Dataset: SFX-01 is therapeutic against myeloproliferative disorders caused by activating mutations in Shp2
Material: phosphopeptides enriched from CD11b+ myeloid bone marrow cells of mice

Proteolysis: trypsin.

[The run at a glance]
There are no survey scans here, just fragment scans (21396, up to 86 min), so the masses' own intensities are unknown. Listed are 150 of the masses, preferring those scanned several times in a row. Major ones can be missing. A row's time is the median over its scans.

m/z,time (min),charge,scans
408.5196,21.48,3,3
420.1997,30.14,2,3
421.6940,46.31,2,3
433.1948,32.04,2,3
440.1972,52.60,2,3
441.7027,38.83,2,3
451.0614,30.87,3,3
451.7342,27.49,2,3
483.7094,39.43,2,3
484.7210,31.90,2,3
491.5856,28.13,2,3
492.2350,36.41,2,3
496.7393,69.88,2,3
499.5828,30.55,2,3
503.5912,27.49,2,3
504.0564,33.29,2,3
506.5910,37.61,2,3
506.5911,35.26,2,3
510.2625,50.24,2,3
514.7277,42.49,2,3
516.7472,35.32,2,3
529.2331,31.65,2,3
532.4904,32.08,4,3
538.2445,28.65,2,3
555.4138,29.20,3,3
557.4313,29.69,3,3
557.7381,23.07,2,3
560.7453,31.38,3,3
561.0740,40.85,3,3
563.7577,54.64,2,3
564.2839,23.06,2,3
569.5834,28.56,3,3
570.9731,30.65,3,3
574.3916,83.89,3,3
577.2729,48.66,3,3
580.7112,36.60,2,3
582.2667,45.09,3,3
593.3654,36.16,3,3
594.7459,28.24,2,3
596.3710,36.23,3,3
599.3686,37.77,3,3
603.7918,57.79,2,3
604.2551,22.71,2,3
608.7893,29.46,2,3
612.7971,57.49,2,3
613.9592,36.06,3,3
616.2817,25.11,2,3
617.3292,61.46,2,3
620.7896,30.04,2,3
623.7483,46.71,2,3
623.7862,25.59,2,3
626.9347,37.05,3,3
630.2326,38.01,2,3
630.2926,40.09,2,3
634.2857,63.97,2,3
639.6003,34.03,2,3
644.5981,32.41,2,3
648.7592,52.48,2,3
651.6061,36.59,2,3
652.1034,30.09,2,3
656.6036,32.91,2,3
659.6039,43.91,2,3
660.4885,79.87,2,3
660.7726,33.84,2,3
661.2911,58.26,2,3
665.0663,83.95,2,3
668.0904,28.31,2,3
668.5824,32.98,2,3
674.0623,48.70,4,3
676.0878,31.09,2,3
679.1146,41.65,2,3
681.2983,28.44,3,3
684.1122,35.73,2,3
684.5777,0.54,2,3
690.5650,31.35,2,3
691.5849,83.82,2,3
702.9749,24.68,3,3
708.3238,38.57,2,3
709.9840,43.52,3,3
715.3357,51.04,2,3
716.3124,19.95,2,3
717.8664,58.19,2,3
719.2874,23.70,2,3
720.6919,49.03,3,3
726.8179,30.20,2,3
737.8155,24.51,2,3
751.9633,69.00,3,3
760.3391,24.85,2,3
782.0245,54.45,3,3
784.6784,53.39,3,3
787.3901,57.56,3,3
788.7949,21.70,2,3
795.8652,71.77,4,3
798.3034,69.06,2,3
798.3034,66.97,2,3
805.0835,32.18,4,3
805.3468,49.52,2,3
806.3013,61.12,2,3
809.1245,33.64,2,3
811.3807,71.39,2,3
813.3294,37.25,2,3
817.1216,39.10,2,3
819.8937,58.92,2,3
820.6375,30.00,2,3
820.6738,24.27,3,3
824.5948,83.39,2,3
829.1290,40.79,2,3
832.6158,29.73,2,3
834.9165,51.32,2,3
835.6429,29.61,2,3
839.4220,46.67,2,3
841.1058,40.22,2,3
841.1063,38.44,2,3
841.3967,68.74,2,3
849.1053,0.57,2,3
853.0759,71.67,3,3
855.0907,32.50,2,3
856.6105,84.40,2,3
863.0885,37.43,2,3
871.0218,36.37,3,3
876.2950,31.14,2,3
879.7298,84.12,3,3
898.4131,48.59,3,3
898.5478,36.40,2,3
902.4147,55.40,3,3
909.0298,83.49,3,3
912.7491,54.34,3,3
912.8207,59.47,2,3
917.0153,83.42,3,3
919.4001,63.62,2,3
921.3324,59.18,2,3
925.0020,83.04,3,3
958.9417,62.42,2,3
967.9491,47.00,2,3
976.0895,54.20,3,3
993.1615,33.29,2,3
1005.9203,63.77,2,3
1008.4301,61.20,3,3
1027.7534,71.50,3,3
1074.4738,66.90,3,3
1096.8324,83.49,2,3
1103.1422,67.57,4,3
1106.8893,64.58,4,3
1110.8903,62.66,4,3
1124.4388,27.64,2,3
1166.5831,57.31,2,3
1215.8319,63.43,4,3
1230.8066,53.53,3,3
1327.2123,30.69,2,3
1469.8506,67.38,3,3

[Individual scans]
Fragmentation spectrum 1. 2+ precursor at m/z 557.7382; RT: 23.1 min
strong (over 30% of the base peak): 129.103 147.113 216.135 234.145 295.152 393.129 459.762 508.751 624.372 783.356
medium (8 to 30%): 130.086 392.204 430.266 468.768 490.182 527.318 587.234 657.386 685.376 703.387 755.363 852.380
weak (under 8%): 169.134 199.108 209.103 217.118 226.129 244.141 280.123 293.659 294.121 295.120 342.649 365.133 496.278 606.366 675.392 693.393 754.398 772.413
Fragment assignments: y1 147.113; y2 234.145; y4 430.266; y5 527.318; y6 624.372; y1-H2O 129.103; y1-NH3 130.086; y2-H2O 216.135; y2-NH3 217.118; y6-H2O 606.366; y7-H3PO4 693.393; b2-H3PO4 226.129; b3-H3PO4 393.129; b4-H3PO4 490.182; b5-H3PO4 587.234; b5-H3PO4^2+ 294.121; b6-H3PO4^2+ 342.649; b7-H3PO4 783.356; parent-H3PO4^2+ 508.751
Best candidate: S[Phospho]RS[Phospho]PPPVSK
Confidence in the match: near certain
Source protein: Serine/arginine-rich splicing factor 2 (Srsf2, Q62093)

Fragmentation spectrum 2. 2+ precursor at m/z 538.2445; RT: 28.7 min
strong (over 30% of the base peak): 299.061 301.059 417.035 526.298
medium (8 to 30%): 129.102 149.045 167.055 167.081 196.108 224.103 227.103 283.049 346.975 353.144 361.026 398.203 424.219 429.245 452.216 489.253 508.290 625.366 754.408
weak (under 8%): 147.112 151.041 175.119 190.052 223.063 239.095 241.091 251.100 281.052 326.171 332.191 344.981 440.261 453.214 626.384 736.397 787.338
Fragment assignments: y1 147.112; y4 332.191; y5 429.245; y6 526.298; y7 625.366; y8 754.408; y1-H2O 129.102; y8-H2O 736.397; b3-H3PO4 224.103; b4-H3PO4 353.144; b5-H3PO4 452.216; parent-H3PO4^2+ 489.253; int. PEV 326.171
Best candidate: GS[Phospho]PEVPPGGAK
Confidence in the match: near certain
Source protein: Ras-related protein Rab-44 (Rab44, Q8CB87)

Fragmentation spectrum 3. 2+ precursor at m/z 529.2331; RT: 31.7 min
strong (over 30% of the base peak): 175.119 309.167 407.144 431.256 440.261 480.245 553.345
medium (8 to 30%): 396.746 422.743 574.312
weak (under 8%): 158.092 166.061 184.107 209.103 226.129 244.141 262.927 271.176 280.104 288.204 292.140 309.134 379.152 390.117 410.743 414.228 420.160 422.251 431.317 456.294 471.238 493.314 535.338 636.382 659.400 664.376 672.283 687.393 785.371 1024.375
Fragment assignments: y1 175.119; y2 288.204; y4 456.294; y5 553.345; y1-NH3 158.092; y2-NH3 271.176; y6-H3PO4 636.382; y7-H3PO4^2+ 396.746; b2-H3PO4 226.129; b3-H3PO4 407.144; b6-H3PO4 672.283; b7-H3PO4 785.371; parent-H3PO4^2+ 480.245
Best candidate: S[Phospho]RT[Phospho]PPAIR
Confidence in the match: near certain
Source protein: Serine/arginine repetitive matrix protein 2 (Srrm2, Q8BTI8)

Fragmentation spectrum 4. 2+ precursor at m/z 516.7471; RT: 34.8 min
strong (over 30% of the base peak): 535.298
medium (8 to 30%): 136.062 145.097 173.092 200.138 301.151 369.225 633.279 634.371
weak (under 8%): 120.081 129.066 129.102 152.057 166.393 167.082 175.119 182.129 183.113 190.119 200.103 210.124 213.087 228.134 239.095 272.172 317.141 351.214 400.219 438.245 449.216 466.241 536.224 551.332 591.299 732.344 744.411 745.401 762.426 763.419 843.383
Fragment assignments: y1 175.119; y2 272.172; y3 369.225; y4 536.224; y5 633.279; y5^2+ 317.141; y6 732.344; b2 173.092; b3 301.151; b4 400.219; y3-H2O 351.214; y4-H3PO4 438.245; y5-H3PO4 535.298; y6-H3PO4 634.371; y7-H3PO4 762.426; y7-NH3 843.383; a2 145.097; int. AQ 200.103; int. QV-CO 200.138; int. QV 228.134
Best candidate: TAQVPS[Phospho]PPR
Confidence in the match: near certain
Source protein: Apoptotic chromatin condensation inducer in the nucleus (Acin1, Q9JIX8)

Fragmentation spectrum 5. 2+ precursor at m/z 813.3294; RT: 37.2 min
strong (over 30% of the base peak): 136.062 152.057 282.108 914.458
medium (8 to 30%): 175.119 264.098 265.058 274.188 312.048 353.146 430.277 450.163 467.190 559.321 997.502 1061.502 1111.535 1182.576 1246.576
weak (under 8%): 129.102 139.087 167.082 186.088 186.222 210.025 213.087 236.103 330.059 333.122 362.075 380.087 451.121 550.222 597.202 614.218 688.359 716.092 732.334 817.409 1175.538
Fragment assignments: y1 175.119; y2 274.188; y4 430.277; y5 559.321; y6 688.359; y7 817.409; y8 914.458; y9 1061.502; y10 1175.538; y11 1246.576; b2 265.058; b3 380.087; b4 451.121; y9-CH4SO 997.502; y10-CH4SO 1111.535; y11-CH4SO 1182.576; b2-H3PO4 167.082; b3-H3PO4 282.108; b3-H2O 362.075; b4-H3PO4 353.146; b5-H3PO4 467.190; b6-H3PO4 614.218; int. AN 186.088; int. PD 213.087; int. ANM[Oxidation] 333.122
Best candidate: S[Phospho]PDANM[Oxidation]PEEEGVVR
Confidence in the match: near certain
Source protein: CapZ-interacting protein (Rcsd1, Q3UZA1)

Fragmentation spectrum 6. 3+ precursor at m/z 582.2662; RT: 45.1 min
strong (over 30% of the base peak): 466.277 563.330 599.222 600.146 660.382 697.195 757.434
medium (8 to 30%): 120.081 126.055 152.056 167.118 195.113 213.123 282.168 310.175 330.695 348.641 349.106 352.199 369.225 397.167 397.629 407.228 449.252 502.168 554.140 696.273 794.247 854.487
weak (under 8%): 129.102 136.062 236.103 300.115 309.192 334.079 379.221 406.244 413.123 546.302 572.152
Fragment assignments: y3 369.225; y4 466.277; y5 563.330; y5^2+ 282.168; y6 660.382; y6^2+ 330.695; y7 757.434; y7^2+ 379.221; y8 854.487; b5 600.146; b6 697.195; b7 794.247; y3-NH3 352.199; y4-NH3 449.252; y5-NH3 546.302; b3-H3PO4 334.079; b5-H3PO4 502.168; b6-H3PO4 599.222; b7-H3PO4 696.273; a5 572.152; int. PP-CO 167.118; int. PP 195.113
Best candidate: S[Phospho]PS[Phospho]PAPPPPPPPPPPR
Confidence in the match: near certain
Source protein: Serine/arginine repetitive matrix protein 1 (Srrm1, Q52KI8)

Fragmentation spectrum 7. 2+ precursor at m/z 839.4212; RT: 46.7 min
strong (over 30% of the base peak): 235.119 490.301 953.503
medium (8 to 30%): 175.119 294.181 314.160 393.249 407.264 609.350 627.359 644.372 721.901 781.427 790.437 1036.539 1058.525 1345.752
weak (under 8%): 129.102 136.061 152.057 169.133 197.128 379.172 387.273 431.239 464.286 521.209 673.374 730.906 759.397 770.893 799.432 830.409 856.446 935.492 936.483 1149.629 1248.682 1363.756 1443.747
Fragment assignments: y1 175.119; y3 387.273; y5 644.372; y6 759.397; y7 856.446; y8 953.503; y13^2+ 770.893; b2 235.119; b4 431.239; y8-H2O 935.492; y9-H3PO4 1036.539; y10-H3PO4 1149.629; y11-H3PO4 1248.682; y12-H3PO4 1345.752; y12-H3PO4^2+ 673.374; y13-H3PO4^2+ 721.901; b3-H2O 314.160; b6-H3PO4 627.359; b9-H3PO4 936.483; parent-H3PO4^2+ 790.437; parent-H2O^2+ 830.409; int. PV-CO 169.133; int. PV 197.128; int. PPV 294.181; int. PPVL 407.264
Best candidate: HPPVLT[Phospho]PPDQEVIR
Confidence in the match: near certain
Source protein: Isoform Beta-II of Protein kinase C beta type (Prkcb, P68404-2)

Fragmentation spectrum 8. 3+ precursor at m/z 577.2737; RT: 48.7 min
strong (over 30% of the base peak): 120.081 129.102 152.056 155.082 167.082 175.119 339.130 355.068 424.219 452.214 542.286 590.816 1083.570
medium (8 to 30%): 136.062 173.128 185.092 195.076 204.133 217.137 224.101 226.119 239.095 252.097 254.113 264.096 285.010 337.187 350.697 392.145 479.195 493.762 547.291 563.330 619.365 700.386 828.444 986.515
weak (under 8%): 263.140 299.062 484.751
Fragment assignments: y1 175.119; y4 563.330; y5 700.386; y5^2+ 350.697; y7 828.444; y9 986.515; y9^2+ 493.762; y10 1083.570; y10^2+ 542.286; y11^2+ 590.816; y9-H2O^2+ 484.751; b4-H3PO4 339.130; b5-H3PO4 452.214; int. PG 155.082; int. PS-H2O 167.082; int. PS 185.092; immonium F 120.081
Best candidate: DS[Phospho]PGIPPSAGAHQLFR
Confidence in the match: near certain
Source protein: Ribosomal protein S6 kinase alpha-1 (Rps6ka1, P18653)

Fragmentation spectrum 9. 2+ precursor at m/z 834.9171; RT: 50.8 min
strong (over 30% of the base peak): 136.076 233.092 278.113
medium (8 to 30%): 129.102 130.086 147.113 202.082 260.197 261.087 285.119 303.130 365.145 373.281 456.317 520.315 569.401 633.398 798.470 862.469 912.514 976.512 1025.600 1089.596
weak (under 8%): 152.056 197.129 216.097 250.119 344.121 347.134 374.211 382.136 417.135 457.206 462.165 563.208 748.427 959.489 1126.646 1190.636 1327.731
Fragment assignments: y1 147.113; y2 260.197; y3 373.281; y4 520.315; y5 633.398; y6 748.427; y7 862.469; y8 976.512; y9 1089.596; y10 1190.636; b2 278.113; b3 365.145; y1-H2O 129.102; y1-NH3 130.086; y4-CH4SO 456.317; y5-CH4SO 569.401; y7-CH4SO 798.470; y8-CH4SO 912.514; y8-NH3 959.489; y9-CH4SO 1025.600; y10-CH4SO 1126.646; b2-NH3 261.087; b3-H2O 347.134; b4-NH3 462.165; b5-NH3 563.208; a2 250.119; int. NS 202.082; int. NT 216.097; int. SNT-H2O 285.119; int. SNT 303.130; int. NND 344.121; int. IM[Oxidation]L 374.211; int. LNND 457.206; immonium Y 136.076
Best candidate: YNSNTLNNDIM[Oxidation]LIK
Confidence in the match: near certain
Source protein: Serine protease 1 (PRSS1, P00760, Bos taurus), a common contaminant

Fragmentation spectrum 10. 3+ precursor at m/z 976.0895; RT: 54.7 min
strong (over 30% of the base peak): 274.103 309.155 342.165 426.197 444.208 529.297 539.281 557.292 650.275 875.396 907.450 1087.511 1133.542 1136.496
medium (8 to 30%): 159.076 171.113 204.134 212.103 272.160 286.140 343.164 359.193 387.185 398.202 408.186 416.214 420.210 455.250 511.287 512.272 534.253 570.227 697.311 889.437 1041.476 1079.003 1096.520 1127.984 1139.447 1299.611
Fragment assignments: y2 204.134; y4 420.210; y5 534.253; y6 697.311; y8 907.450; y10 1133.542; b2 159.076; b3 274.103; b4 387.185; b5 444.208; b6 557.292; y8-H2O 889.437; y12-H3PO4 1299.611; y20-H3PO4^2+ 1136.496; b5-H2O 426.197; b6-H2O 539.281; a4 359.193; a5 416.214; a6 529.297; int. LG 171.113; int. PN 212.103; int. GDL 286.140; int. PPN 309.155; int. PPNPED 650.275
Best candidate: TGDLGIPPNPEDRS[Phospho]PS[Phospho]PEPIYNSEGK
Confidence in the match: very likely
Source protein: Splicing factor 1 (Sf1, Q64213)

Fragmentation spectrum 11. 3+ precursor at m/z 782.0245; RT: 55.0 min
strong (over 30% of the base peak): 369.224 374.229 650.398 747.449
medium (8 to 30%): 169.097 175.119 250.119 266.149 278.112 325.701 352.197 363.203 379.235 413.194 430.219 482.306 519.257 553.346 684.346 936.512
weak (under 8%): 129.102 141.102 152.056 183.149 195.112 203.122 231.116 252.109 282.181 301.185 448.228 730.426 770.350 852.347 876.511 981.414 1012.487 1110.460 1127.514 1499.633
Fragment assignments: y1 175.119; y3 369.224; y4 482.306; y5 553.346; y6 650.398; y6^2+ 325.701; y7 747.449; y7^2+ 374.229; b8 981.414; b9 1110.460; y3-NH3 352.197; y7-NH3 730.426; b3-H3PO4 278.112; b5-H3PO4 519.257; b7-H3PO4 770.350; b9-H3PO4 1012.487; b10-H3PO4 1127.514; b13-H3PO4 1499.633; int. PA-CO 141.102; int. PA 169.097; int. PP 195.112; int. NH 252.109; int. PPA 266.149; int. PAL 282.181; int. PPAL 379.235
Best candidate: [Gln->pyro-Glu]-QS[Phospho]PLQNHLEDNEEPPALPPR
Confidence in the match: near certain
Source protein: Hematopoietic lineage cell-specific protein (Hcls1, P49710)

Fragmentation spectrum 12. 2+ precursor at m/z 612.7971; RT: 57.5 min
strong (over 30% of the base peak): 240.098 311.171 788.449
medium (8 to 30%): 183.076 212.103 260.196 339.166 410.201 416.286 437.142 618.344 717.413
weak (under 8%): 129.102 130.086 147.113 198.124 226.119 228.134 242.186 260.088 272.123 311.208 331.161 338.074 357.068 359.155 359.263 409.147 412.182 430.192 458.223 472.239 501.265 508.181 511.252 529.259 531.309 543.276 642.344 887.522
Fragment assignments: y1 147.113; y2 260.196; y3 359.263; y4 416.286; y5 531.309; y6 618.344; y7 717.413; y8 788.449; y9 887.522; b3 338.074; b4 437.142; b5 508.181; y1-H2O 129.102; y1-NH3 130.086; y2-H2O 242.186; b2-H3PO4 183.076; b3-H3PO4 240.098; b4-H3PO4 339.166; b5-H3PO4 410.201; a4 409.147; int. GVA 228.134; int. SDG 260.088; int. DGV 272.123; int. VSDG 359.155
Best candidate: [Acetyl]-AS[Phospho]GVAVSDGVIK
Confidence in the match: near certain
Source protein: Cofilin-1 (Cfl1, P18760)

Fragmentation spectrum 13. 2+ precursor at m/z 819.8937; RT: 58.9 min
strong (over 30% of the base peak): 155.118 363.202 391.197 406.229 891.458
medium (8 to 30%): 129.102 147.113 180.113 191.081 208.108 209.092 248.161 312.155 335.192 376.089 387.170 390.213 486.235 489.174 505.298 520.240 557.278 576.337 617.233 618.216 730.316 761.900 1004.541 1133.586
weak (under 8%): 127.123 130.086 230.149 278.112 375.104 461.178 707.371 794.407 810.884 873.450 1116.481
Fragment assignments: y1 147.113; y2 248.161; y3 335.192; y4 406.229; y5 505.298; y6 576.337; y7 707.371; y8 794.407; y9 891.458; y10 1004.541; y11 1133.586; y1-H2O 129.102; y1-NH3 130.086; y2-H2O 230.149; y9-H2O 873.450; b2-H2O 208.108; b2-NH3 209.092; b3-H2O 375.104; b3-NH3 376.089; b4-NH3 489.174; b5-H2O 617.233; b5-NH3 618.216; b6-H2O 730.316; b10-H2O 1116.481; parent-H2O^2+ 810.884; int. PSMA 387.170; int. PSMAV 486.235; int. PSMAVA 557.278
Best candidate: QPS[Phospho]IELPSMAVASTK
Confidence in the match: near certain
Source protein: Lymphocyte-specific protein 1 (Lsp1, P19973)

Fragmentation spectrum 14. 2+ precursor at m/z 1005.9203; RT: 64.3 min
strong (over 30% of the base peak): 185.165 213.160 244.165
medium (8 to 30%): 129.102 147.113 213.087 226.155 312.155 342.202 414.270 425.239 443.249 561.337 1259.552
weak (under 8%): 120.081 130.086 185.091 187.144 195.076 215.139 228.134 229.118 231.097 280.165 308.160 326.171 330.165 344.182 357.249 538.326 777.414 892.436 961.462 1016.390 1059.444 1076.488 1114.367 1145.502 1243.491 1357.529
Fragment assignments: y1 147.113; y2 244.165; y3 357.249; y4 414.270; y5 561.337; y7 777.414; y8 892.436; y9 1059.444; b2 213.160; b3 342.202; b4 443.249; y1-H2O 129.102; y1-NH3 130.086; y2-H2O 226.155; y9-H3PO4 961.462; y10-H3PO4 1076.488; y11-H3PO4 1243.491; y12-H3PO4 1357.529; b4-H2O 425.239; b5-H2O 538.326; a2 185.165; int. TI-CO 187.144; int. ET-H2O 213.087; int. TI 215.139; int. IN 228.134; int. VE 229.118; int. ET 231.097; int. VET-H2O 312.155; int. ETI-H2O 326.171; int. VET 330.165; int. ETI 344.182; immonium F 120.081
Best candidate: IVETINS[Phospho]DS[Phospho]DSEFGIPK
Confidence in the match: near certain
Source protein: DNA topoisomerase 2-beta (Top2b, Q64511)

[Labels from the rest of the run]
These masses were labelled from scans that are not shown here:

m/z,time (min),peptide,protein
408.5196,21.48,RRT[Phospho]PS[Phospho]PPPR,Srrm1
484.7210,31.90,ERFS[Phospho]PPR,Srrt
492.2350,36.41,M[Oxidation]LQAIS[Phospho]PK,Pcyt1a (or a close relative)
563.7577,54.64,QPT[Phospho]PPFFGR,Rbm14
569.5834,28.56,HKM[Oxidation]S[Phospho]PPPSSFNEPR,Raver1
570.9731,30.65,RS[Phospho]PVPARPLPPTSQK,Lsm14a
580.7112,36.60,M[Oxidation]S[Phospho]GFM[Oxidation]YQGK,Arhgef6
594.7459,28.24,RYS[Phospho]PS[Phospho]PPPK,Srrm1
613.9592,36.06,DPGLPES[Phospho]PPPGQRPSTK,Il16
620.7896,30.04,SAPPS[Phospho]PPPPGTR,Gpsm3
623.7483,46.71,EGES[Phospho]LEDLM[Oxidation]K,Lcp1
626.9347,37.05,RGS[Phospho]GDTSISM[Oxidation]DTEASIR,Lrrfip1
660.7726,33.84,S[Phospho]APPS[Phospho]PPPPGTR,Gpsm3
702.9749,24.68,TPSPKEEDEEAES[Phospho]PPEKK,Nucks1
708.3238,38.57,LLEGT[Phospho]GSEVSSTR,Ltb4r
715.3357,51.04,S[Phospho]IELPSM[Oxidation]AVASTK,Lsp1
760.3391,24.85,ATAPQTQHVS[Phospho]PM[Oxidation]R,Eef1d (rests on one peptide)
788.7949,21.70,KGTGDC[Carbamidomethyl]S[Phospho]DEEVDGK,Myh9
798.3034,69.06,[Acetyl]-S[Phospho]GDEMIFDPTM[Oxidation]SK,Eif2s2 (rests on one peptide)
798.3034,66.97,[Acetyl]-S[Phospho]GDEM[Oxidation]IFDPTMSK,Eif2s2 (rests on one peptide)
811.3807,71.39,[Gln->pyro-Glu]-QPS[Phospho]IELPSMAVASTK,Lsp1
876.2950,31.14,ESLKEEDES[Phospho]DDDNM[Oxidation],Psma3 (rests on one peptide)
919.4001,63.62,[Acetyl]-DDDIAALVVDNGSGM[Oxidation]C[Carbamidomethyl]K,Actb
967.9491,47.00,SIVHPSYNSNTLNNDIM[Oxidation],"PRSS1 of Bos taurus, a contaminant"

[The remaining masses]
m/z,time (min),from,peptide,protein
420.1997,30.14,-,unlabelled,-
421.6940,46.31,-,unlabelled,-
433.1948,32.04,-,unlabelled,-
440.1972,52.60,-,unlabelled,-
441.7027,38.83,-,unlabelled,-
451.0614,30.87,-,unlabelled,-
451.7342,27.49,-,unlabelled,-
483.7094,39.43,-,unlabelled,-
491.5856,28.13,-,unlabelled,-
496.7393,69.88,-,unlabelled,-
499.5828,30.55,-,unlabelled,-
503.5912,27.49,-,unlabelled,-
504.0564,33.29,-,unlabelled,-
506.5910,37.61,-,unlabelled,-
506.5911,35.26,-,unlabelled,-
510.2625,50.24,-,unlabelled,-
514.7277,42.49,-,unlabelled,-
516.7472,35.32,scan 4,TAQVPS[Phospho]PPR,Acin1
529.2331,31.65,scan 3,S[Phospho]RT[Phospho]PPAIR,Srrm2
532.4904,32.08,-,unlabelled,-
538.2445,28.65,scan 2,GS[Phospho]PEVPPGGAK,Rab44
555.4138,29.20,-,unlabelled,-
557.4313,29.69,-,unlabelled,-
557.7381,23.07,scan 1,S[Phospho]RS[Phospho]PPPVSK,Srsf2
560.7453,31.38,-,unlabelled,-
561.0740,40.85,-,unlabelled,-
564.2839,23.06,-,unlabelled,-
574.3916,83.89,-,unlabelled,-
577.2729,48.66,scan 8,DS[Phospho]PGIPPSAGAHQLFR,Rps6ka1
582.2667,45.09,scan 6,S[Phospho]PS[Phospho]PAPPPPPPPPPPR,Srrm1
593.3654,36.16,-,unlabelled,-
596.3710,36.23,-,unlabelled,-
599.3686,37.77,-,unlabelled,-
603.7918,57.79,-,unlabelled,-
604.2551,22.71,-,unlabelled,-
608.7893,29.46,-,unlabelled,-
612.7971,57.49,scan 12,[Acetyl]-AS[Phospho]GVAVSDGVIK,Cfl1
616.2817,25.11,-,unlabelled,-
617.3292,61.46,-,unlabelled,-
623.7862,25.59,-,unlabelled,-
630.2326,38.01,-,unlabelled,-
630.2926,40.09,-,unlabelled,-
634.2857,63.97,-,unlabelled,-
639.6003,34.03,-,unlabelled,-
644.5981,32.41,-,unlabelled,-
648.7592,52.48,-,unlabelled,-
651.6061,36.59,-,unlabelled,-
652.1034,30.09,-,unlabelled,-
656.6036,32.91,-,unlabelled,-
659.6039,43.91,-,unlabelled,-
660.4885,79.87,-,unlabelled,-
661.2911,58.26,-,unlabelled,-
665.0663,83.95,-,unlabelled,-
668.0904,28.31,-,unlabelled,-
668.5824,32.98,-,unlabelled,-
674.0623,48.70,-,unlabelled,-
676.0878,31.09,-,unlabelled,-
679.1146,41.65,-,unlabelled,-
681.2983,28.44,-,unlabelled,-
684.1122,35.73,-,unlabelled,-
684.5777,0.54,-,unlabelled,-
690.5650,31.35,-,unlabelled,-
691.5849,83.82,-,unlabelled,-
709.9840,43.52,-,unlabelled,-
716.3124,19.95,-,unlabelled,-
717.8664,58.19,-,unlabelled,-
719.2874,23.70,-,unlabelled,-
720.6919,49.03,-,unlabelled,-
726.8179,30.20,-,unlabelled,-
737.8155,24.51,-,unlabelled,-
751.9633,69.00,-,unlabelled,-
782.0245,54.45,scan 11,[Gln->pyro-Glu]-QS[Phospho]PLQNHLEDNEEPPALPPR,Hcls1
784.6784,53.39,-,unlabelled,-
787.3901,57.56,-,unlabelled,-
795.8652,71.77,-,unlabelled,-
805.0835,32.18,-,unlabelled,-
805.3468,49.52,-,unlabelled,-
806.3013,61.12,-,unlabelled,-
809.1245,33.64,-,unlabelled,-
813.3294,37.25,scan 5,S[Phospho]PDANM[Oxidation]PEEEGVVR,Rcsd1
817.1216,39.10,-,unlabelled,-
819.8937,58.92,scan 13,QPS[Phospho]IELPSMAVASTK,Lsp1
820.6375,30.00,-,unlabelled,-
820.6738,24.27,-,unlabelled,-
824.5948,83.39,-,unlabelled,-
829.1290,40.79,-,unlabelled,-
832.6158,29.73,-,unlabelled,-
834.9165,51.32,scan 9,YNSNTLNNDIM[Oxidation]LIK,"PRSS1 of Bos taurus, a contaminant"
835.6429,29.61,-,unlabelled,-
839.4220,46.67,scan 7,HPPVLT[Phospho]PPDQEVIR,Prkcb
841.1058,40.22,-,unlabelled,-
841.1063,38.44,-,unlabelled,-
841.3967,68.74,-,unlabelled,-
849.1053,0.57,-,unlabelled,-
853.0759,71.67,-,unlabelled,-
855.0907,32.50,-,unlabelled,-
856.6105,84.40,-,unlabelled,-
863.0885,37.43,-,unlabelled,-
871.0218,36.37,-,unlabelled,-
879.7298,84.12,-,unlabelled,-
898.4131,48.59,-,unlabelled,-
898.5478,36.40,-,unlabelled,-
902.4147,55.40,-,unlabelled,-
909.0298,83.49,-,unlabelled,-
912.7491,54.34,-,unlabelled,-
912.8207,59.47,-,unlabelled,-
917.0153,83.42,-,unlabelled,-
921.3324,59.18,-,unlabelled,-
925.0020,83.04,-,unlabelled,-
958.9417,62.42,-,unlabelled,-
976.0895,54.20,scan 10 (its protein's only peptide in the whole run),TGDLGIPPNPEDRS[Phospho]PS[Phospho]PEPIYNSEGK,Sf1 (rests on one peptide)
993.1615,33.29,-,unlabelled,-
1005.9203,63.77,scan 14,IVETINS[Phospho]DS[Phospho]DSEFGIPK,Top2b
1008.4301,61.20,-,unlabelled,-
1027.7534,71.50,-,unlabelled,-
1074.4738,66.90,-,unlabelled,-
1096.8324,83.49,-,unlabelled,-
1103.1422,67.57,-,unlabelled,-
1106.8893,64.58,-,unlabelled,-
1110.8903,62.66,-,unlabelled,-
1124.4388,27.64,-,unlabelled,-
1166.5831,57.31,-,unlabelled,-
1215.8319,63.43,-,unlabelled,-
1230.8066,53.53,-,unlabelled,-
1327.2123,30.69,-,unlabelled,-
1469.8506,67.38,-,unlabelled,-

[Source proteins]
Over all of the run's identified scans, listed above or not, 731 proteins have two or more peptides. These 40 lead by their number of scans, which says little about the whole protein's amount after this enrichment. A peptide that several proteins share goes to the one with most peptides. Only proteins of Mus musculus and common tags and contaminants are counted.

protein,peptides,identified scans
"Serine protease 1 (PRSS1, P00760, Bos taurus), a common contaminant",28,83
"Enolase 1 (ENO1, P00924, Saccharomyces cerevisiae), a common contaminant",37,71
"Serine/arginine repetitive matrix protein 1 (Srrm1, Q52KI8)",29,69
"Lymphocyte-specific protein 1 (Lsp1, P19973)",11,66
"Myosin-9 (Myh9, Q8VDD5)",35,60
"Actin, cytoplasmic 1 (Actb, P60710)",21,58
"Lactotransferrin (Ltf, P08071)",39,53
"Serine/arginine repetitive matrix protein 2 (Srrm2, Q8BTI8)",37,51
"CapZ-interacting protein (Rcsd1, Q3UZA1)",18,37
"Plastin-2 (Lcp1, Q61233)",11,37
"Neutrophilic granule protein (Ngp, O08692)",16,30
"Protein S100-A9 (S100a9, P31725)",10,29
"Protein S100-A8 (S100a8, P27005)",18,28
"Bcl-2-associated transcription factor 1 (Bclaf1, Q8K019)",16,25
"Filamin-A (Flna, Q8BTM8)",14,24
"Apoptotic chromatin condensation inducer in the nucleus (Acin1, Q9JIX8)",13,24
"Thyroid hormone receptor-associated protein 3 (Thrap3, Q569Z6)",15,23
"Chitinase-like protein 3 (Chil3, O35744)",15,23
"Supervillin (Svil, Q8K4L3)",10,23
"Vimentin (Vim, P20152)",13,21
"Proliferation marker protein Ki-67 (Mki67, E9PVX6)",15,20
"PML-RARA-regulated adapter molecule 1 (Pram1, Q6BCL1)",13,20
"Nuclear ubiquitous casein and cyclin-dependent kinase substrate 1 (Nucks1, Q80XU3)",10,20
"AHNAK nucleoprotein (Ahnak, E9Q616)",14,19
"Myeloperoxidase (Mpo, P11247)",12,19
"DNA topoisomerase 2-beta (Top2b, Q64511)",10,19
"Leucine-rich repeat flightless-interacting protein 1 (Lrrfip1, Q3UZ39)",8,19
"Nuclear autoantigen Sp-100 (Sp100, O35892)",6,18
"Lamina-associated polypeptide 2, isoforms beta/delta/epsilon/gamma (Tmpo, Q61029)",7,17
"Ras-related protein Rab-44 (Rab44, Q8CB87)",7,17
"Nesprin-1 (Syne1, A0A1L1STC6)",11,16
"Histone H1.4 (H1-4, P43274)",9,16
"Hepatoma-derived growth factor (Hdgf, P51859)",8,16
"Neutrophil gelatinase-associated lipocalin (Lcn2, P11672)",7,16
"Nucleolar protein 56 (Nop56, Q9D6Z1)",6,16
"NHS-like protein 2 (Nhsl2, B1AXH1)",12,15
"Histone H1.5 (H1-5, P43276)",7,15
"Histone H4 (H4c1, P62806)",11,14
"Heat shock protein HSP 90-alpha (Hsp90aa1, P07901)",10,14
"Annexin A1 (Anxa1, P10107)",10,14